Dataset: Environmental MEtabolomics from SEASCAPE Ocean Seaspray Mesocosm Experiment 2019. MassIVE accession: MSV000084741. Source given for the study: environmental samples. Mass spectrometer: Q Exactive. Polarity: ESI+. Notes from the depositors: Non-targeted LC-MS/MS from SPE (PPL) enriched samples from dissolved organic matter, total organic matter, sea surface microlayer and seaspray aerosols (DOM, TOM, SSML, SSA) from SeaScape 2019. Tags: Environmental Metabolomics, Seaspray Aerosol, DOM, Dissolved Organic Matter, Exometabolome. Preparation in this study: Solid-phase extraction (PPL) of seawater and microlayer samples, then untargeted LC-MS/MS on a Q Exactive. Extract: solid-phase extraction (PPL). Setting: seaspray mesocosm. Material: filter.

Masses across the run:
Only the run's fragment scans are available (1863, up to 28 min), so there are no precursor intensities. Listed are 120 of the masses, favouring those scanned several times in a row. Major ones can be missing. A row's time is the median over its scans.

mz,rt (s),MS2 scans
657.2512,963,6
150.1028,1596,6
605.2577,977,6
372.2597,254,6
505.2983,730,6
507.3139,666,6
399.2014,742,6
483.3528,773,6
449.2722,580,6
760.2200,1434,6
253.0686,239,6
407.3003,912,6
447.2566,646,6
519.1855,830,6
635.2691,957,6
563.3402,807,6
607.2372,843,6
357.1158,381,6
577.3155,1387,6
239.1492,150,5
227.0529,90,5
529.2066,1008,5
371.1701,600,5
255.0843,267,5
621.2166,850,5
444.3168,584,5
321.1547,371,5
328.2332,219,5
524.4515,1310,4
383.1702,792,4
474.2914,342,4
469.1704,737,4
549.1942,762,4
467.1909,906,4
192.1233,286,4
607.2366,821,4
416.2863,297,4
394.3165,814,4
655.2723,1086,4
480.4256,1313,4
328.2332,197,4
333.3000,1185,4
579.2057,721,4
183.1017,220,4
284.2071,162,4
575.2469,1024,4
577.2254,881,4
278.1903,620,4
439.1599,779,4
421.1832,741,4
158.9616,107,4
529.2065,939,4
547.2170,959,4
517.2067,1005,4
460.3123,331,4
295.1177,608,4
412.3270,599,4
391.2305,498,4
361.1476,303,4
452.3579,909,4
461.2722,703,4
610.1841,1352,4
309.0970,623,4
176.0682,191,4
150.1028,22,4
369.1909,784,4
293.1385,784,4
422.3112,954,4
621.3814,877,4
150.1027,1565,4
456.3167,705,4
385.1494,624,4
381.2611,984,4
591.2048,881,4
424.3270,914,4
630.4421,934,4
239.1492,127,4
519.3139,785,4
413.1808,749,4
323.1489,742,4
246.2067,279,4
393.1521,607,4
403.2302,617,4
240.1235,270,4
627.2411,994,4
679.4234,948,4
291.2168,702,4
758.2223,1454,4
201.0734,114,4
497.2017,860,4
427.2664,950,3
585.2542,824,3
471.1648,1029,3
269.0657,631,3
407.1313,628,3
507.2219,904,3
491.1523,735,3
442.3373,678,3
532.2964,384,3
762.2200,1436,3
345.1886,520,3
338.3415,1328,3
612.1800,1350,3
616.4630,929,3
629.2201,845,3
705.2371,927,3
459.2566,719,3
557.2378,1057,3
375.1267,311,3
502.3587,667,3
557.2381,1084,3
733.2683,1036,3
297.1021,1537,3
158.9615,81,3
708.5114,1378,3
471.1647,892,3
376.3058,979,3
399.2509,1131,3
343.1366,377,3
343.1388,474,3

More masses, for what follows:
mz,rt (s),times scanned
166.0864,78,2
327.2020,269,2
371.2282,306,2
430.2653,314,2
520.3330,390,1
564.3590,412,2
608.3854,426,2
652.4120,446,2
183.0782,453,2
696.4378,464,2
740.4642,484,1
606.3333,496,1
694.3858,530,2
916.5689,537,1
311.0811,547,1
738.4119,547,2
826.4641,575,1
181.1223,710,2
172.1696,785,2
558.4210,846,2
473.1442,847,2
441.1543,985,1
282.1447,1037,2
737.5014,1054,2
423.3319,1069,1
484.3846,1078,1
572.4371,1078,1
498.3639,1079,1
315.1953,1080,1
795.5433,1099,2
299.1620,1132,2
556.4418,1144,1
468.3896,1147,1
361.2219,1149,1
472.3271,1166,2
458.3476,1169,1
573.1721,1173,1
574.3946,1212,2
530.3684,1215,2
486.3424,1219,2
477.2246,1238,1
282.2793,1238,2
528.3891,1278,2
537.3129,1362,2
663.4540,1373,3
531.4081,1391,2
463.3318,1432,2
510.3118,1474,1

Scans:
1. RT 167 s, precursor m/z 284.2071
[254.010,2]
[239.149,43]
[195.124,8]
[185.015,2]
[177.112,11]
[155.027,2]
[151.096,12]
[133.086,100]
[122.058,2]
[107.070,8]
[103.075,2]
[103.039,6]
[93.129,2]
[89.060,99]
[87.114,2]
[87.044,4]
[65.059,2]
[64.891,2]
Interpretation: [M+NH4]+ of C12H26O6; best candidate, uncertain: 3,6,9,12,15-Pentaoxaheptadecan-1-ol, CCOCCOCCOCCOCCOCCO.
Annotated peaks:
m/z 239.149 C10H23O6+ (loss of C2H7N)
m/z 151.096 C6H15O4+
m/z 133.086 C6H13O3+
m/z 107.070 C4H11O3+
m/z 103.039 C4H7O3+
m/z 89.060 C4H9O2+
m/z 87.044 C4H7O2+
Possible structures for C12H26O6 [M+NH4]+ (probability):
3,6,9,12,15-Pentaoxaheptadecan-1-ol, CCOCCOCCOCCOCCOCCO: 0.54
other: 0.46

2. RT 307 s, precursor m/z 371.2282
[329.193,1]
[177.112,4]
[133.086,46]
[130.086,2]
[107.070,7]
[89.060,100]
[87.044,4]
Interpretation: Likely Octaethylene glycol, OCCOCCOCCOCCOCCOCCOCCOCCO (C16H34O9, [M+H]+).
Annotated peaks:
m/z 133.086 C6H13O3+
m/z 107.070 C4H11O3+
m/z 89.060 C4H9O2+
m/z 87.044 C4H7O2+
Possible structures for C16H34O9 [M+H]+ (probability):
Octaethylene glycol, OCCOCCOCCOCCOCCOCCOCCOCCO: 0.78
other: 0.22

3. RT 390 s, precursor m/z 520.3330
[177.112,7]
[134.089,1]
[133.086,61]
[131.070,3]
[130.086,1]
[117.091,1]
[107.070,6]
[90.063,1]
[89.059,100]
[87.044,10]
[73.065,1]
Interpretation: [M+NH4]+, C22H46O12, OCCOCCOCCOCCOCCOCCOCCOCCOCCOCCOCCO, undecaethylene glycol [level 2].
Annotated peaks:
m/z 177.112 C8H17O4+
m/z 133.086 C6H13O3+
m/z 131.070 C6H11O3+
m/z 89.059 C4H9O2+
m/z 87.044 C4H7O2+
m/z 73.065 C4H9O+

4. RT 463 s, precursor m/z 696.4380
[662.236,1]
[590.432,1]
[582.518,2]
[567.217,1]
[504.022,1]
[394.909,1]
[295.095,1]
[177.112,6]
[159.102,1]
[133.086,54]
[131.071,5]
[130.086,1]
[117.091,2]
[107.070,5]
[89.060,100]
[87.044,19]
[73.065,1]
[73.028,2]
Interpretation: Likely HO-PEG15-OH, OCCOCCOCCOCCOCCOCCOCCOCCOCCOCCOCCOCCOCCOCCOCCO (C30H62O16, [M+NH4]+).
Annotated peaks:
m/z 177.112 C8H17O4+
m/z 133.086 C6H13O3+
m/z 131.071 C6H11O3+
m/z 107.070 C4H11O3+
m/z 89.060 C4H9O2+
m/z 87.044 C4H7O2+
Possible structures for C30H62O16 [M+NH4]+ (probability):
HO-PEG15-OH, OCCOCCOCCOCCOCCOCCOCCOCCOCCOCCOCCOCCOCCOCCOCCO: 0.89
other: 0.11

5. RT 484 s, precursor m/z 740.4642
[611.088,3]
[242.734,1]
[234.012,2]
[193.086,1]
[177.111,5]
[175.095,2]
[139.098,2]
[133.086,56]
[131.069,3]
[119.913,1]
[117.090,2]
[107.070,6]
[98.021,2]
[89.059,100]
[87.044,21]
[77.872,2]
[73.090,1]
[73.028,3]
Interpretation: Likely HO-PEG16-OH, OCCOCCOCCOCCOCCOCCOCCOCCOCCOCCOCCOCCOCCOCCOCCOCCO (C32H66O17, [M+NH4]+).
Annotated peaks:
m/z 133.086 C6H13O3+
m/z 107.070 C4H11O3+
m/z 89.059 C4H9O2+
m/z 87.044 C4H7O2+
Possible structures for C32H66O17 [M+NH4]+ (probability):
HO-PEG16-OH, OCCOCCOCCOCCOCCOCCOCCOCCOCCOCCOCCOCCOCCOCCOCCOCCO: 0.84
other: 0.16

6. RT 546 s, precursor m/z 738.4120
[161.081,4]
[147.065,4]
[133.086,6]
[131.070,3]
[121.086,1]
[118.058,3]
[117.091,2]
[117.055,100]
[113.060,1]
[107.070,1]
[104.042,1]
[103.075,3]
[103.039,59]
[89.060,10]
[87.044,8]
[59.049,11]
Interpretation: [M+NH4]+ of C31H60O18; best candidate, uncertain: COC(=O)COCCOCCOCCOCCOCCOCCOCCOCCOCCOCCOCCOCCOCCOCC(=O)O. Likely class: Carboxylic acids and derivatives.
Annotated peaks:
m/z 161.081 C7H13O4+
m/z 147.065 C6H11O4+
m/z 133.086 C6H13O3+
m/z 117.055 C5H9O3+
m/z 103.039 C4H7O3+
m/z 89.060 C4H9O2+
m/z 87.044 C4H7O2+
m/z 59.049 C3H7O+
Possible structures for C31H60O18 [M+NH4]+ (probability):
COC(=O)COCCOCCOCCOCCOCCOCCOCCOCCOCCOCCOCCOCCOCCOCC(=O)O: 0.54
other: 0.46

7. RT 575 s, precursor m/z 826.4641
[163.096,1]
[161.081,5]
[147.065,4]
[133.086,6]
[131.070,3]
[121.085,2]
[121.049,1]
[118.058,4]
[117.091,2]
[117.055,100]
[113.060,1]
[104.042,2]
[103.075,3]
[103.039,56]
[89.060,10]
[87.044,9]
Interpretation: [M+NH4]+ of C35H68O20; best candidate, uncertain: COC(=O)COCCOCCOCCOCCOCCOCCOCCOCCOCCOCCOCCOCCOCCOCCOCCOCC(=O)O.
Annotated peaks:
m/z 161.081 C7H13O4+
m/z 133.086 C6H13O3+
m/z 117.055 C5H9O3+
m/z 103.039 C4H7O3+
m/z 89.060 C4H9O2+
m/z 87.044 C4H7O2+
Possible structures for C35H68O20 [M+NH4]+ (probability):
COC(=O)COCCOCCOCCOCCOCCOCCOCCOCCOCCOCCOCCOCCOCCOCCOCCOCC(=O)O: 0.52
other: 0.48

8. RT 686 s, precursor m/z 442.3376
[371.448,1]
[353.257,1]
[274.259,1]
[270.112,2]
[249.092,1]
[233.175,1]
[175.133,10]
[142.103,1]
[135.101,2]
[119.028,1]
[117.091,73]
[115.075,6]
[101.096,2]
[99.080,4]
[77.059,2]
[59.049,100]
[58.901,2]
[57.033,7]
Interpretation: Likely PPG (7), CC(O)COC(C)COC(C)COC(C)COC(C)COC(C)COC(C)CO (C21H44O8, [M+NH4]+). Likely class: Organooxygen compounds.
Annotated peaks:
m/z 175.133 C9H19O3+
m/z 117.091 C6H13O2+
m/z 115.075 C6H11O2+
m/z 59.049 C3H7O+
m/z 57.033 C3H5O+
Possible structures for C21H44O8 [M+NH4]+ (probability):
PPG (7), CC(O)COC(C)COC(C)COC(C)COC(C)COC(C)COC(C)CO: 0.86
CC(O)COCC(C)OCC(C)OCC(C)OCC(C)OCC(C)OCC(C)O: 0.03
other: 0.11

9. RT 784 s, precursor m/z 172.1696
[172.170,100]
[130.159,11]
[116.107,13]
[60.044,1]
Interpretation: Likely N,N-Dibutylacetamide, CCCCN(CCCC)C(C)=O (C10H21NO, [M+H]+).
Annotated peaks:
m/z 172.170 C10H22NO+ (precursor)
m/z 130.159 C8H20N+ (loss of C2H2O)
m/z 116.107 C6H14NO+ (loss of C4H8)
m/z 60.044 C2H6NO+
Possible structures for C10H21NO [M+H]+ (probability):
N,N-Dibutylacetamide, CCCCN(CCCC)C(C)=O: 0.71
other: 0.29

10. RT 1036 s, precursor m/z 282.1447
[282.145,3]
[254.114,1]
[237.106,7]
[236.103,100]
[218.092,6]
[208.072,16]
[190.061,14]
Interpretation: [M+H]+ of C13H19N3O4; best candidate, uncertain: CCOC(=O)C(=CNc1cc(C)nn1C)C(=O)OCC.
Annotated peaks:
m/z 282.145 C13H20N3O4+ (precursor)
m/z 236.103 C11H14N3O3+ (loss of C2H6O)
m/z 218.092 C11H12N3O2+
m/z 208.072 C9H10N3O3+ (loss of C4H10O)
Possible structures for C13H19N3O4 [M+H]+ (probability):
CCOC(=O)C(=CNc1cc(C)nn1C)C(=O)OCC: 0.52
CCOC(=O)C(=CNc1ccnn1CC)C(=O)OCC: 0.06
CCOC(=O)Nc1cc(NC(=O)OCC)c(C)nc1C: 0.05
other: 0.37

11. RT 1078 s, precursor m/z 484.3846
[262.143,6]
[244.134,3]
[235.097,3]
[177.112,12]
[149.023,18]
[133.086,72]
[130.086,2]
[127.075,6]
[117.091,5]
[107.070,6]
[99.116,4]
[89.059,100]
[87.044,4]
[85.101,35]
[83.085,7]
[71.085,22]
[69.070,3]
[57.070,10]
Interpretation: Tentatively CCCCCCCCCCOCCOCCOCCOCCOCCOCCOCCO or a related isomer (C24H50O8, [M+NH4]+).
Annotated peaks:
m/z 177.112 C8H17O4+
m/z 133.086 C6H13O3+
m/z 127.075 C7H11O2+
m/z 117.091 C6H13O2+
m/z 107.070 C4H11O3+
m/z 89.059 C4H9O2+
m/z 87.044 C4H7O2+
m/z 85.101 C6H13+
m/z 83.085 C6H11+
m/z 71.085 C5H11+
m/z 57.070 C4H9+
Possible structures for C24H50O8 [M+NH4]+ (probability):
CCCCCCCCCCOCCOCCOCCOCCOCCOCCOCCO: 0.38
other: 0.62

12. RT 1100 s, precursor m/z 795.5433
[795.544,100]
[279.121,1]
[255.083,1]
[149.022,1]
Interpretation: Likely CC(O)COC(C)COC(C)COC(C)COC(C)COC(C)COC(C)COC(C)COC(C)COC(C)COC(C)COC(C)COC(C)CO (C39H80O14, [M+Na]+). Another ion of the same compound would help confirm this.
Annotated peaks:
m/z 795.544 C39H80NaO14+ (precursor)
m/z 149.022 C8H5O3+

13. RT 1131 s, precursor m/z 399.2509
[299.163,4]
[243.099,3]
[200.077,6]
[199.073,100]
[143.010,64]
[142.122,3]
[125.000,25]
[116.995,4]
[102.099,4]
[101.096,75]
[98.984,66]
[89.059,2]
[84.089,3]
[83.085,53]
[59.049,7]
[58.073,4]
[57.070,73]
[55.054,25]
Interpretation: [M+H]+ of Tri(butoxyethyl)phosphate (C18H39O7P); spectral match. C(CC)COCCOP(=O)(OCCOCCCC)OCCOCCCC.
Annotated peaks:
m/z 299.163 C12H28O6P+
m/z 243.099 C8H20O6P+
m/z 199.073 C6H16O5P+
m/z 143.010 C2H8O5P+
m/z 125.000 C2H6O4P+
m/z 101.096 C6H13O+
m/z 98.984 H4O4P+
m/z 89.059 C4H9O2+
m/z 83.085 C6H11+
m/z 59.049 C3H7O+
m/z 57.070 C4H9+
m/z 55.054 C4H7+

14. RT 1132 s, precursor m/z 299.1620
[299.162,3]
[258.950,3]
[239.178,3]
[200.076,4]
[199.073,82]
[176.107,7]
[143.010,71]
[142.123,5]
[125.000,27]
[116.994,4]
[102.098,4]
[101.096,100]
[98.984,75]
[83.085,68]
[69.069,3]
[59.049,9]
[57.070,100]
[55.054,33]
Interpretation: [M+H]+ of Bis(2-butoxyethyl) hydrogen phosphate (C12H27O6P); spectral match. CCCCOCCOP(=O)(O)OCCOCCCC.
Annotated peaks:
m/z 299.162 C12H28O6P+ (precursor)
m/z 199.073 C6H16O5P+
m/z 143.010 C2H8O5P+
m/z 101.096 C6H13O+
m/z 98.984 H4O4P+
m/z 83.085 C6H11+
m/z 59.049 C3H7O+
m/z 57.070 C4H9+
m/z 55.054 C4H7+

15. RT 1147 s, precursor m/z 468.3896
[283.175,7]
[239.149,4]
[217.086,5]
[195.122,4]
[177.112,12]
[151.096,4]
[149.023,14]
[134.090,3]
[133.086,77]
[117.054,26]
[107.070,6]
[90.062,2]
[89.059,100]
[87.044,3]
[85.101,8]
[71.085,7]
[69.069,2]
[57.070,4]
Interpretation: Tentatively Hexaethylene glycol monododecyl ether, CCCCCCCCCCCCOCCOCCOCCOCCOCCOCCO or a related isomer (C24H50O7, [M+NH4]+).
Annotated peaks:
m/z 283.175 C12H27O7+
m/z 239.149 C10H23O6+
m/z 117.054 C5H9O3+
m/z 107.070 C4H11O3+
m/z 85.101 C6H13+
m/z 71.085 C5H11+
Possible structures for C24H50O7 [M+NH4]+ (probability):
Hexaethylene glycol monododecyl ether, CCCCCCCCCCCCOCCOCCOCCOCCOCCOCCO: 0.33
other: 0.67

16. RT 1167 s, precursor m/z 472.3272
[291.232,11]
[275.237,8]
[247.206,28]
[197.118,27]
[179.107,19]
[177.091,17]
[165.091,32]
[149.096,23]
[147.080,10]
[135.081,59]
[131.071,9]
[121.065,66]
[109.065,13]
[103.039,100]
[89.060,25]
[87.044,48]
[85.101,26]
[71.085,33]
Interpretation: Tentatively CCCCCCCCCc1ccc(OCCOCCOCCOCCOCC(=O)O)cc1 or a related isomer (C25H42O7, [M+NH4]+).
Annotated peaks:
m/z 291.232 C19H31O2+
m/z 275.237 C19H31O+
m/z 247.206 C17H27O+
m/z 197.118 C11H17O3+
m/z 179.107 C11H15O2+
m/z 177.091 C11H13O2+
m/z 165.091 C10H13O2+
m/z 149.096 C10H13O+
m/z 147.080 C10H11O+
m/z 135.081 C9H11O+
m/z 131.071 C6H11O3+
m/z 121.065 C8H9O+
m/z 109.065 C7H9O+
m/z 103.039 C4H7O3+
m/z 87.044 C4H7O2+
m/z 85.101 C6H13+
m/z 71.085 C5H11+
Possible structures for C25H42O7 [M+NH4]+ (probability):
CCCCCCCCCc1ccc(OCCOCCOCCOCCOCC(=O)O)cc1: 0.21
CCC(C)CCC(CC)c1ccc(OCCOCCOCCOCCOCC(=O)O)cc1: 0.09
CCCCCCC(C)(C)c1ccc(OCCOCCOCCOCCOCC(=O)O)cc1 (in silico): 0.05
other: 0.65

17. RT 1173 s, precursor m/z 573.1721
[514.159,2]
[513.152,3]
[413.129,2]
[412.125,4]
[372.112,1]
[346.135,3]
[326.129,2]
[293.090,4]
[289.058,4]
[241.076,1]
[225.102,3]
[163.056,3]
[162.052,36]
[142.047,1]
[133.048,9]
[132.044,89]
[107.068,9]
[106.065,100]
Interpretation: [M+H]+ of C29H22F6N4O2; best candidate, uncertain: O=C(Nc1ccc(Cc2ccc(NC(=O)Nc3ccccc3C(F)(F)F)cc2)cc1)Nc1ccccc1C(F)(F)F. Likely class: Benzene and substituted derivatives.
Annotated peaks:
m/z 293.090 C15H12F3N2O+
m/z 162.052 C7H7F3N+
m/z 132.044 C8H6NO+
m/z 106.065 C7H8N+
Possible structures for C29H22F6N4O2 [M+H]+ (probability):
O=C(Nc1ccc(Cc2ccc(NC(=O)Nc3ccccc3C(F)(F)F)cc2)cc1)Nc1ccccc1C(F)(F)F: 0.56
O=C(Nc1ccc(Cc2ccc(NC(=O)Nc3cccc(C(F)(F)F)c3)cc2)cc1)Nc1cccc(C(F)(F)F)c1: 0.11
other: 0.33

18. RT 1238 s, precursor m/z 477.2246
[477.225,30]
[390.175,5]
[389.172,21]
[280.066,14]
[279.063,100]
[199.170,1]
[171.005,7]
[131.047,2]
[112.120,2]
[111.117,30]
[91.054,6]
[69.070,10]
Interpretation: Tentatively CC(C)C(=O)OCC(C)(C)C(OC(=O)c1ccccc1C(=O)OCc1ccccc1)C(C)C or a related isomer (C27H34O6, [M+Na]+).
Annotated peaks:
m/z 477.225 C27H34NaO6+ (precursor)
m/z 389.172 C23H26NaO4+ (loss of C4H8O2)
m/z 279.063 C15H12NaO4+
m/z 111.117 C8H15+
m/z 91.054 C7H7+
m/z 69.070 C5H9+

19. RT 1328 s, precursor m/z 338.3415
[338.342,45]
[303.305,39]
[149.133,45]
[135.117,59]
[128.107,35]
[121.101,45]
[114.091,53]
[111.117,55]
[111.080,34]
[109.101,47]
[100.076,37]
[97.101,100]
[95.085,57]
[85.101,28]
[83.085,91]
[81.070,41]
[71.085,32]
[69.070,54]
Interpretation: [M+H]+ of FA 22:1 amide, C22H43NO; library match, given at the level the spectrum supports.
Annotated peaks:
m/z 338.342 C22H44NO+ (precursor)
m/z 303.305 C22H39+ (loss of H2O + NH3)
m/z 149.133 C11H17+
m/z 135.117 C10H15+
m/z 128.107 C7H14NO+
m/z 121.101 C9H13+
m/z 114.091 C6H12NO+
m/z 111.117 C8H15+
m/z 111.080 C7H11O+
m/z 109.101 C8H13+
m/z 100.076 C5H10NO+
m/z 97.101 C7H13+
m/z 95.085 C7H11+
m/z 85.101 C6H13+
m/z 83.085 C6H11+
m/z 81.070 C6H9+
m/z 71.085 C5H11+
m/z 69.070 C5H9+

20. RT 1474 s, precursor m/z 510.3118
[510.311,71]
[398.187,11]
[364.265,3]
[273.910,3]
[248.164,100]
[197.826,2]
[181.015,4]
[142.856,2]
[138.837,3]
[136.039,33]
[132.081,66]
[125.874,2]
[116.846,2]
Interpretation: Likely Cyasorb, CCCCCCCCOc1ccc(-c2nc(-c3ccc(C)cc3C)nc(-c3ccc(C)cc3C)n2)c(O)c1 (C33H39N3O2, [M+H]+). Likely class: Phenol ethers.
Annotated peaks:
m/z 510.311 C33H40N3O2+ (precursor)
m/z 398.187 C25H24N3O2+
m/z 248.164 C15H22NO2+
m/z 136.039 C7H6NO2+
m/z 132.081 C9H10N+
Possible structures for C33H39N3O2 [M+H]+ (probability):
Cyasorb, CCCCCCCCOc1ccc(-c2nc(-c3ccc(C)cc3C)nc(-c3ccc(C)cc3C)n2)c(O)c1: 0.82
CCCCC(CC)COc1ccc(-c2nc(-c3ccc(C)cc3C)nc(-c3ccc(C)cc3C)n2)c(O)c1: 0.03
other: 0.15

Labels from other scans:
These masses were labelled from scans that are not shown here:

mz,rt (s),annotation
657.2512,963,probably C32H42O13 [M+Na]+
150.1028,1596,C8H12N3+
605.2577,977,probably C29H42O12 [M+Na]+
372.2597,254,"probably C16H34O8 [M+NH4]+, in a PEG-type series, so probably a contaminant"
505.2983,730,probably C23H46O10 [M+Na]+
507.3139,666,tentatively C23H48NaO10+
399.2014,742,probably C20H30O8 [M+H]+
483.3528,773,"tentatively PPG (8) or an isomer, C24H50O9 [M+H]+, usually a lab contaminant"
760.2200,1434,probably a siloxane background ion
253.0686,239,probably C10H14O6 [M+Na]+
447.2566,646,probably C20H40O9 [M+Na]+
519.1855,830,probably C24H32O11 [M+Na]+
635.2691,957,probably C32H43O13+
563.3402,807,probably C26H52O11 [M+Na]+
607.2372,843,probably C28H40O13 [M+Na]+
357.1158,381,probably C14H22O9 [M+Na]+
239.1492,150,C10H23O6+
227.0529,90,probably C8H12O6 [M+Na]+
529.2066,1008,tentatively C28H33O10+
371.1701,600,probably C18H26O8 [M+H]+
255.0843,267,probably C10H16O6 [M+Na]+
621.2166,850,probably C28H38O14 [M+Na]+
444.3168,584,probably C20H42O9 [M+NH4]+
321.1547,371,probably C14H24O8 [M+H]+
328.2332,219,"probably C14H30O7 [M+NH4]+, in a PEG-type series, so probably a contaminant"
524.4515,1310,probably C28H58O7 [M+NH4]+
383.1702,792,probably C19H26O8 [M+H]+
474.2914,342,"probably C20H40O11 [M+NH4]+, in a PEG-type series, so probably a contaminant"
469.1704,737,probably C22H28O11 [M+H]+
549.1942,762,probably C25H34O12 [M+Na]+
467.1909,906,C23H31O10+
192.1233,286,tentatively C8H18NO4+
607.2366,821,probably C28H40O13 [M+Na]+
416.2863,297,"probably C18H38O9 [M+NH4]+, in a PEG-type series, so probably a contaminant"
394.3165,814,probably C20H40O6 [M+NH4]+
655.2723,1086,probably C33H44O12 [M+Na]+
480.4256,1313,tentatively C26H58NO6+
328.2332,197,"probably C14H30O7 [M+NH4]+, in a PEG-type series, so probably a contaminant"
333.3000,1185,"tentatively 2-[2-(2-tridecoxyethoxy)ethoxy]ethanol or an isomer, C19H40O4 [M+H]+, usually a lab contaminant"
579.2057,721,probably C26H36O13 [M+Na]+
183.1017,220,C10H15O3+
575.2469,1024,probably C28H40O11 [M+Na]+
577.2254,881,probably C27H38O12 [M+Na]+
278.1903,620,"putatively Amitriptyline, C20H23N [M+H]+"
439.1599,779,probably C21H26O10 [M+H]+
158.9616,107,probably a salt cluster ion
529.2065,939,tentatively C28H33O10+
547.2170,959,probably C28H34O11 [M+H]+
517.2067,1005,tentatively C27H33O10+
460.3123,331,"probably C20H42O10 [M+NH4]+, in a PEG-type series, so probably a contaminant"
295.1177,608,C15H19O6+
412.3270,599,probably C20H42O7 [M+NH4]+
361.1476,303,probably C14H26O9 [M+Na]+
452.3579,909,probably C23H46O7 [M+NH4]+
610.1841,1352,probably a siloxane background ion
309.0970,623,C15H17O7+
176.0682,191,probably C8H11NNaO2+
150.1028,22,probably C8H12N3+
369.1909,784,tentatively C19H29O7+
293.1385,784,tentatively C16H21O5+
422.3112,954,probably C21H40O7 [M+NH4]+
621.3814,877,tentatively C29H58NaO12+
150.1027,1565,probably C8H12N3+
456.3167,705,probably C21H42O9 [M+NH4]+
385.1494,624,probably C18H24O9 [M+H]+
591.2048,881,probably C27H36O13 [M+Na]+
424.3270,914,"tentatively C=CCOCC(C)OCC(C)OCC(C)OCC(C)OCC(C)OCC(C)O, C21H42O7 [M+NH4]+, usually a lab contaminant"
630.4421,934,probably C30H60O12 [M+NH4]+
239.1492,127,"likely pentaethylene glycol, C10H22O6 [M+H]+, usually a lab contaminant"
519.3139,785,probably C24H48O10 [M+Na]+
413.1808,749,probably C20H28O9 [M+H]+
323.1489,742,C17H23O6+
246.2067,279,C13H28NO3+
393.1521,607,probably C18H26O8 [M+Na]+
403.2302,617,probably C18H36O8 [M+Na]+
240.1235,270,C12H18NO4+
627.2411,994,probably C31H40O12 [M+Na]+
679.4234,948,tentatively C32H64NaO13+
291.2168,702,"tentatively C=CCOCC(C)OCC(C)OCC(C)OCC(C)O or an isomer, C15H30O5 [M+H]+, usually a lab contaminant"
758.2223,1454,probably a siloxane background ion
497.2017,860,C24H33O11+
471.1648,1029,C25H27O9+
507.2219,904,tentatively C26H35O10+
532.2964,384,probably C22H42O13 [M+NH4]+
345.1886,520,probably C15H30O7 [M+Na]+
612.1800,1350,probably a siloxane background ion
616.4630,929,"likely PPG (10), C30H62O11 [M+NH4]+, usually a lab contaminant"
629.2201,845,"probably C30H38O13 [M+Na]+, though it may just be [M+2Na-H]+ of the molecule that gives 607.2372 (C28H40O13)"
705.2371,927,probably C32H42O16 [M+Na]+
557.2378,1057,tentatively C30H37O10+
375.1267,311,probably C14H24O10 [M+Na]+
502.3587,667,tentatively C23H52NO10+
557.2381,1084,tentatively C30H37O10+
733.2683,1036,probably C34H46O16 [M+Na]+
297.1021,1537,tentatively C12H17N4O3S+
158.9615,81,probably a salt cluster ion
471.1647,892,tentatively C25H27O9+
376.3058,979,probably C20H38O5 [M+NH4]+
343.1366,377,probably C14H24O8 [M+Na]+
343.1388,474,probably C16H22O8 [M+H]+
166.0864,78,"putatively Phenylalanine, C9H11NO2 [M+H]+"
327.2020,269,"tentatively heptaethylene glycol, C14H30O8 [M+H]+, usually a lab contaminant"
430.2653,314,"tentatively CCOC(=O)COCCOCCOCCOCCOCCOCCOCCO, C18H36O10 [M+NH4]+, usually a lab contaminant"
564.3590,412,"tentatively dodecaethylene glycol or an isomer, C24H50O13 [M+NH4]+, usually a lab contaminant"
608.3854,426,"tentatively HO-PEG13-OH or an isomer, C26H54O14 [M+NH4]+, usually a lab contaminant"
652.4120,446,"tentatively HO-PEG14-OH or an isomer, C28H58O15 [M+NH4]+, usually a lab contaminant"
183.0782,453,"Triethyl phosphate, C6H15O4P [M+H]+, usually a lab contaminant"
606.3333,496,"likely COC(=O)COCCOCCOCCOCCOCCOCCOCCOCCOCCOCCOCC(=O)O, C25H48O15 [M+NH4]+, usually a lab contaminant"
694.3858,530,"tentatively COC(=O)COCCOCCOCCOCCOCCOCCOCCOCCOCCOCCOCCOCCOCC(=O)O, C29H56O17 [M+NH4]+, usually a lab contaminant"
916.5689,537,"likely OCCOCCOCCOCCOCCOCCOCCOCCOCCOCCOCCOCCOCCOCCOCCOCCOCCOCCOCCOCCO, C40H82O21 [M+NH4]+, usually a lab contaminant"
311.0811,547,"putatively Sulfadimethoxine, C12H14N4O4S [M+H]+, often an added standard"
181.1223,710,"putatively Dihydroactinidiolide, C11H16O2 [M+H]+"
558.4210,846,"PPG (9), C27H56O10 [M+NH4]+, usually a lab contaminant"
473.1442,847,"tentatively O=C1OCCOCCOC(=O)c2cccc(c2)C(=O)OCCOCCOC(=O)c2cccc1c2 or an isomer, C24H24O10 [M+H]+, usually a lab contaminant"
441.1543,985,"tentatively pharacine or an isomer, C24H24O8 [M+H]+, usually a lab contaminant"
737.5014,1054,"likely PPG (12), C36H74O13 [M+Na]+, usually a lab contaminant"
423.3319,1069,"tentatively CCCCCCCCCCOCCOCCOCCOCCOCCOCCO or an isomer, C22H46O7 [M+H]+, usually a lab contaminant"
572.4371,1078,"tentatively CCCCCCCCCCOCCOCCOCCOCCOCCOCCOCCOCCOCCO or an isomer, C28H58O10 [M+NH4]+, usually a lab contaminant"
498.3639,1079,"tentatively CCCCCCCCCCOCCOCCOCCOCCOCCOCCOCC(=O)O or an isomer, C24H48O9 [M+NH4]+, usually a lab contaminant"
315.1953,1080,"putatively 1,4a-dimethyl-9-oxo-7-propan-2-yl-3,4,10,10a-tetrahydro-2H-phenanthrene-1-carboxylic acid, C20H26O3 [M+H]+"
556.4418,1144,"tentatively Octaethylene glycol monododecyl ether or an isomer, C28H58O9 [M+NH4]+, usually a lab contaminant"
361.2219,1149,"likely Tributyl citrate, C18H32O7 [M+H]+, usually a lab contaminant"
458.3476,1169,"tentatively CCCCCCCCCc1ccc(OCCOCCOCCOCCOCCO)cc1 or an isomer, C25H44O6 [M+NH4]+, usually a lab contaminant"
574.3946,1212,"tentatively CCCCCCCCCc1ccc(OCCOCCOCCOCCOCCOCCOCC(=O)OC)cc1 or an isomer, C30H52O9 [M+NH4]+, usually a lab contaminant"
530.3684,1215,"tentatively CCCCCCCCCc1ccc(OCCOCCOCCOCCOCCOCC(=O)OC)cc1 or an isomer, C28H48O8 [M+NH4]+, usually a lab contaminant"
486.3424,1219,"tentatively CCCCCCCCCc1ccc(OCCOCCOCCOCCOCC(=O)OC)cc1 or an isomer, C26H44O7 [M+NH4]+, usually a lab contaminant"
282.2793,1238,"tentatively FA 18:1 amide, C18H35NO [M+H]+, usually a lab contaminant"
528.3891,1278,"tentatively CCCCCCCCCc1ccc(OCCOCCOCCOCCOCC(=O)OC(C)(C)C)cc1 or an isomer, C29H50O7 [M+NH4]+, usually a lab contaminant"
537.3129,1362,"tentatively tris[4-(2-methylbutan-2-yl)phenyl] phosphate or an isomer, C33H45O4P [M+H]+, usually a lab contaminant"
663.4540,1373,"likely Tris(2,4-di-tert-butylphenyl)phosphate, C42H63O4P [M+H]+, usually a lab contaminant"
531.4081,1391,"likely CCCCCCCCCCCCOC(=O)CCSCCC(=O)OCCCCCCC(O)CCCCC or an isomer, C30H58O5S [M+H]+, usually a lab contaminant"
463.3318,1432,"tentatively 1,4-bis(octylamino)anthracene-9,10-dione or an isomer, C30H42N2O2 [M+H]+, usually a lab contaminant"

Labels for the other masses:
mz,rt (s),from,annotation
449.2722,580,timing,probably [M+Na]+ of the molecule that gives 444.3168 (C20H42O9)
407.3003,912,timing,"probably [M+H]+ of the molecule that gives 424.3270 (tentatively C=CCOCC(C)OCC(C)OCC(C)OCC(C)OCC(C)OCC(C)O), usually a lab contaminant"
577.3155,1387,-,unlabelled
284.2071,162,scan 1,"tentatively 3,6,9,12,15-Pentaoxaheptadecan-1-ol, C12H26O6 [M+NH4]+, usually a lab contaminant"
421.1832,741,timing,probably [M+Na]+ of the molecule that gives 399.2014 (C20H30O8)
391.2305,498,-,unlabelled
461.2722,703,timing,probably [M+Na]+ of the molecule that gives 456.3167 (C21H42O9)
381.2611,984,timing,probably [M+Na]+ of the molecule that gives 376.3058 (C20H38O5)
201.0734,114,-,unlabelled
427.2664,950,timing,probably [M+Na]+ of the molecule that gives 422.3112 (C21H40O7)
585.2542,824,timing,probably [M+H]+ of the molecule that gives 607.2366 (C28H40O13)
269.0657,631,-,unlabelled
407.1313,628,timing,probably [M+Na]+ of the molecule that gives 385.1494 (C18H24O9)
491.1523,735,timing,probably [M+Na]+ of the molecule that gives 469.1704 (C22H28O11)
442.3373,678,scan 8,"likely PPG (7), C21H44O8 [M+NH4]+, usually a lab contaminant"
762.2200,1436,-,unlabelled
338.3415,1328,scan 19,"putatively FA 22:1 amide, C22H43NO [M+H]+, usually a lab contaminant"
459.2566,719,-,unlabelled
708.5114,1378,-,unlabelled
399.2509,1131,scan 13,"putatively Tri(butoxyethyl)phosphate, C18H39O7P [M+H]+, usually a lab contaminant"
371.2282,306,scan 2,"likely Octaethylene glycol, C16H34O9 [M+H]+, usually a lab contaminant"
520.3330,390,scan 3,"putatively undecaethylene glycol, C22H46O12 [M+NH4]+, usually a lab contaminant"
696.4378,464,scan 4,"likely HO-PEG15-OH, C30H62O16 [M+NH4]+, usually a lab contaminant"
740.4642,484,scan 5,"likely HO-PEG16-OH, C32H66O17 [M+NH4]+, usually a lab contaminant"
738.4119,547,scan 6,"tentatively COC(=O)COCCOCCOCCOCCOCCOCCOCCOCCOCCOCCOCCOCCOCCOCC(=O)O, C31H60O18 [M+NH4]+, usually a lab contaminant"
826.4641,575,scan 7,"tentatively COC(=O)COCCOCCOCCOCCOCCOCCOCCOCCOCCOCCOCCOCCOCCOCCOCCOCC(=O)O, C35H68O20 [M+NH4]+, usually a lab contaminant"
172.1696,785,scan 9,"likely N,N-Dibutylacetamide, C10H21NO [M+H]+, usually a lab contaminant"
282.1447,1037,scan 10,"tentatively CCOC(=O)C(=CNc1cc(C)nn1C)C(=O)OCC, C13H19N3O4 [M+H]+"
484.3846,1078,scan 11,"tentatively CCCCCCCCCCOCCOCCOCCOCCOCCOCCOCCO or an isomer, C24H50O8 [M+NH4]+, usually a lab contaminant"
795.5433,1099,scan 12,"likely CC(O)COC(C)COC(C)COC(C)COC(C)COC(C)COC(C)COC(C)COC(C)COC(C)COC(C)COC(C)COC(C)CO, C39H80O14 [M+Na]+, usually a lab contaminant"
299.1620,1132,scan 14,"putatively Bis(2-butoxyethyl) hydrogen phosphate, C12H27O6P [M+H]+, usually a lab contaminant"
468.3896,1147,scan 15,"tentatively Hexaethylene glycol monododecyl ether or an isomer, C24H50O7 [M+NH4]+, usually a lab contaminant"
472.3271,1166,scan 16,"tentatively CCCCCCCCCc1ccc(OCCOCCOCCOCCOCC(=O)O)cc1 or an isomer, C25H42O7 [M+NH4]+, usually a lab contaminant"
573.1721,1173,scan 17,"tentatively O=C(Nc1ccc(Cc2ccc(NC(=O)Nc3ccccc3C(F)(F)F)cc2)cc1)Nc1ccccc1C(F)(F)F, C29H22F6N4O2 [M+H]+"
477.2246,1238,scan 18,"tentatively CC(C)C(=O)OCC(C)(C)C(OC(=O)c1ccccc1C(=O)OCc1ccccc1)C(C)C or an isomer, C27H34O6 [M+Na]+, usually a lab contaminant"
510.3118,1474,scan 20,"likely Cyasorb, C33H39N3O2 [M+H]+, usually a lab contaminant"

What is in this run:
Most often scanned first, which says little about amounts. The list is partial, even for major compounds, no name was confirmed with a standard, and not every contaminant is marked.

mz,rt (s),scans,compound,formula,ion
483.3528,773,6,"tentatively PPG (8) or an isomer, usually a lab contaminant",C24H50O9,[M+H]+
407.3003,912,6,"tentatively C=CCOCC(C)OCC(C)OCC(C)OCC(C)OCC(C)OCC(C)O, usually a lab contaminant",C21H42O7,probably [M+H]+
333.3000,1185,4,"tentatively 2-[2-(2-tridecoxyethoxy)ethoxy]ethanol or an isomer, usually a lab contaminant",C19H40O4,[M+H]+
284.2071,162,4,"tentatively 3,6,9,12,15-Pentaoxaheptadecan-1-ol, usually a lab contaminant",C12H26O6,[M+NH4]+
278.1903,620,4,putatively Amitriptyline,C20H23N,[M+H]+
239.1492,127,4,"likely pentaethylene glycol, usually a lab contaminant",C10H22O6,[M+H]+
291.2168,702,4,"tentatively C=CCOCC(C)OCC(C)OCC(C)OCC(C)O or an isomer, usually a lab contaminant",C15H30O5,[M+H]+
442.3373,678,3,"likely PPG (7), usually a lab contaminant",C21H44O8,[M+NH4]+
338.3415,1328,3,"putatively FA 22:1 amide, usually a lab contaminant",C22H43NO,[M+H]+
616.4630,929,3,"likely PPG (10), usually a lab contaminant",C30H62O11,[M+NH4]+
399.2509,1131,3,"putatively Tri(butoxyethyl)phosphate, usually a lab contaminant",C18H39O7P,[M+H]+
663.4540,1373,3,"likely Tris(2,4-di-tert-butylphenyl)phosphate, usually a lab contaminant",C42H63O4P,[M+H]+
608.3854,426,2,"tentatively HO-PEG13-OH or an isomer, usually a lab contaminant",C26H54O14,[M+NH4]+
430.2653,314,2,"tentatively CCOC(=O)COCCOCCOCCOCCOCCOCCOCCO, usually a lab contaminant",C18H36O10,[M+NH4]+
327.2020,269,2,"tentatively heptaethylene glycol, usually a lab contaminant",C14H30O8,[M+H]+
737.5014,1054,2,"likely PPG (12), usually a lab contaminant",C36H74O13,[M+Na]+
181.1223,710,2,putatively Dihydroactinidiolide,C11H16O2,[M+H]+
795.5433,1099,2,"likely CC(O)COC(C)COC(C)COC(C)COC(C)COC(C)COC(C)COC(C)COC(C)COC(C)COC(C)COC(C)COC(C)CO, usually a lab contaminant",C39H80O14,[M+Na]+
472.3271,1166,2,"tentatively CCCCCCCCCc1ccc(OCCOCCOCCOCCOCC(=O)O)cc1 or an isomer, usually a lab contaminant",C25H42O7,[M+NH4]+
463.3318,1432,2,"tentatively 1,4-bis(octylamino)anthracene-9,10-dione or an isomer, usually a lab contaminant",C30H42N2O2,[M+H]+
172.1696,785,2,"likely N,N-Dibutylacetamide, usually a lab contaminant",C10H21NO,[M+H]+
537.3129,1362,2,"tentatively tris[4-(2-methylbutan-2-yl)phenyl] phosphate or an isomer, usually a lab contaminant",C33H45O4P,[M+H]+
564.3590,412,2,"tentatively dodecaethylene glycol or an isomer, usually a lab contaminant",C24H50O13,[M+NH4]+
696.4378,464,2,"likely HO-PEG15-OH, usually a lab contaminant",C30H62O16,[M+NH4]+
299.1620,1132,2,"putatively Bis(2-butoxyethyl) hydrogen phosphate, usually a lab contaminant",C12H27O6P,[M+H]+
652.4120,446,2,"tentatively HO-PEG14-OH or an isomer, usually a lab contaminant",C28H58O15,[M+NH4]+
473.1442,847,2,"tentatively O=C1OCCOCCOC(=O)c2cccc(c2)C(=O)OCCOCCOC(=O)c2cccc1c2 or an isomer, usually a lab contaminant",C24H24O10,[M+H]+
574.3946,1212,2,"tentatively CCCCCCCCCc1ccc(OCCOCCOCCOCCOCCOCCOCC(=O)OC)cc1 or an isomer, usually a lab contaminant",C30H52O9,[M+NH4]+
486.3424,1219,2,"tentatively CCCCCCCCCc1ccc(OCCOCCOCCOCCOCC(=O)OC)cc1 or an isomer, usually a lab contaminant",C26H44O7,[M+NH4]+
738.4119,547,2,"tentatively COC(=O)COCCOCCOCCOCCOCCOCCOCCOCCOCCOCCOCCOCCOCCOCC(=O)O, usually a lab contaminant",C31H60O18,[M+NH4]+
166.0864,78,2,putatively Phenylalanine,C9H11NO2,[M+H]+
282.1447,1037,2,tentatively CCOC(=O)C(=CNc1cc(C)nn1C)C(=O)OCC,C13H19N3O4,[M+H]+
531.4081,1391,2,"likely CCCCCCCCCCCCOC(=O)CCSCCC(=O)OCCCCCCC(O)CCCCC or an isomer, usually a lab contaminant",C30H58O5S,[M+H]+
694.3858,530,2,"tentatively COC(=O)COCCOCCOCCOCCOCCOCCOCCOCCOCCOCCOCCOCCOCC(=O)O, usually a lab contaminant",C29H56O17,[M+NH4]+
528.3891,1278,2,"tentatively CCCCCCCCCc1ccc(OCCOCCOCCOCCOCC(=O)OC(C)(C)C)cc1 or an isomer, usually a lab contaminant",C29H50O7,[M+NH4]+
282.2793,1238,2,"tentatively FA 18:1 amide, usually a lab contaminant",C18H35NO,[M+H]+
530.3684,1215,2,"tentatively CCCCCCCCCc1ccc(OCCOCCOCCOCCOCCOCC(=O)OC)cc1 or an isomer, usually a lab contaminant",C28H48O8,[M+NH4]+
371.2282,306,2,"likely Octaethylene glycol, usually a lab contaminant",C16H34O9,[M+H]+
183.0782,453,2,"Triethyl phosphate, usually a lab contaminant",C6H15O4P,[M+H]+
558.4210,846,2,"PPG (9), usually a lab contaminant",C27H56O10,[M+NH4]+
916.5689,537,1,"likely OCCOCCOCCOCCOCCOCCOCCOCCOCCOCCOCCOCCOCCOCCOCCOCCOCCOCCOCCOCCO, usually a lab contaminant",C40H82O21,[M+NH4]+
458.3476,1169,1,"tentatively CCCCCCCCCc1ccc(OCCOCCOCCOCCOCCO)cc1 or an isomer, usually a lab contaminant",C25H44O6,[M+NH4]+
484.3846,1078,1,"tentatively CCCCCCCCCCOCCOCCOCCOCCOCCOCCOCCO or an isomer, usually a lab contaminant",C24H50O8,[M+NH4]+
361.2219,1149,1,"likely Tributyl citrate, usually a lab contaminant",C18H32O7,[M+H]+
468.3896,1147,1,"tentatively Hexaethylene glycol monododecyl ether or an isomer, usually a lab contaminant",C24H50O7,[M+NH4]+
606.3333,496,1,"likely COC(=O)COCCOCCOCCOCCOCCOCCOCCOCCOCCOCCOCC(=O)O, usually a lab contaminant",C25H48O15,[M+NH4]+
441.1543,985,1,"tentatively pharacine or an isomer, usually a lab contaminant",C24H24O8,[M+H]+
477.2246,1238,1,"tentatively CC(C)C(=O)OCC(C)(C)C(OC(=O)c1ccccc1C(=O)OCc1ccccc1)C(C)C or an isomer, usually a lab contaminant",C27H34O6,[M+Na]+
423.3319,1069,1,"tentatively CCCCCCCCCCOCCOCCOCCOCCOCCOCCO or an isomer, usually a lab contaminant",C22H46O7,[M+H]+
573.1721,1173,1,tentatively O=C(Nc1ccc(Cc2ccc(NC(=O)Nc3ccccc3C(F)(F)F)cc2)cc1)Nc1ccccc1C(F)(F)F,C29H22F6N4O2,[M+H]+
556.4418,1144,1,"tentatively Octaethylene glycol monododecyl ether or an isomer, usually a lab contaminant",C28H58O9,[M+NH4]+
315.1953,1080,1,"putatively 1,4a-dimethyl-9-oxo-7-propan-2-yl-3,4,10,10a-tetrahydro-2H-phenanthrene-1-carboxylic acid",C20H26O3,[M+H]+
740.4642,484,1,"likely HO-PEG16-OH, usually a lab contaminant",C32H66O17,[M+NH4]+
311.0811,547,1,"putatively Sulfadimethoxine, often an added standard",C12H14N4O4S,[M+H]+
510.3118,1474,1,"likely Cyasorb, usually a lab contaminant",C33H39N3O2,[M+H]+
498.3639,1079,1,"tentatively CCCCCCCCCCOCCOCCOCCOCCOCCOCCOCC(=O)O or an isomer, usually a lab contaminant",C24H48O9,[M+NH4]+
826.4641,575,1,"tentatively COC(=O)COCCOCCOCCOCCOCCOCCOCCOCCOCCOCCOCCOCCOCCOCCOCCOCC(=O)O, usually a lab contaminant",C35H68O20,[M+NH4]+
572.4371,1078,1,"tentatively CCCCCCCCCCOCCOCCOCCOCCOCCOCCOCCOCCOCCO or an isomer, usually a lab contaminant",C28H58O10,[M+NH4]+
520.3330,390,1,"putatively undecaethylene glycol, usually a lab contaminant",C22H46O12,[M+NH4]+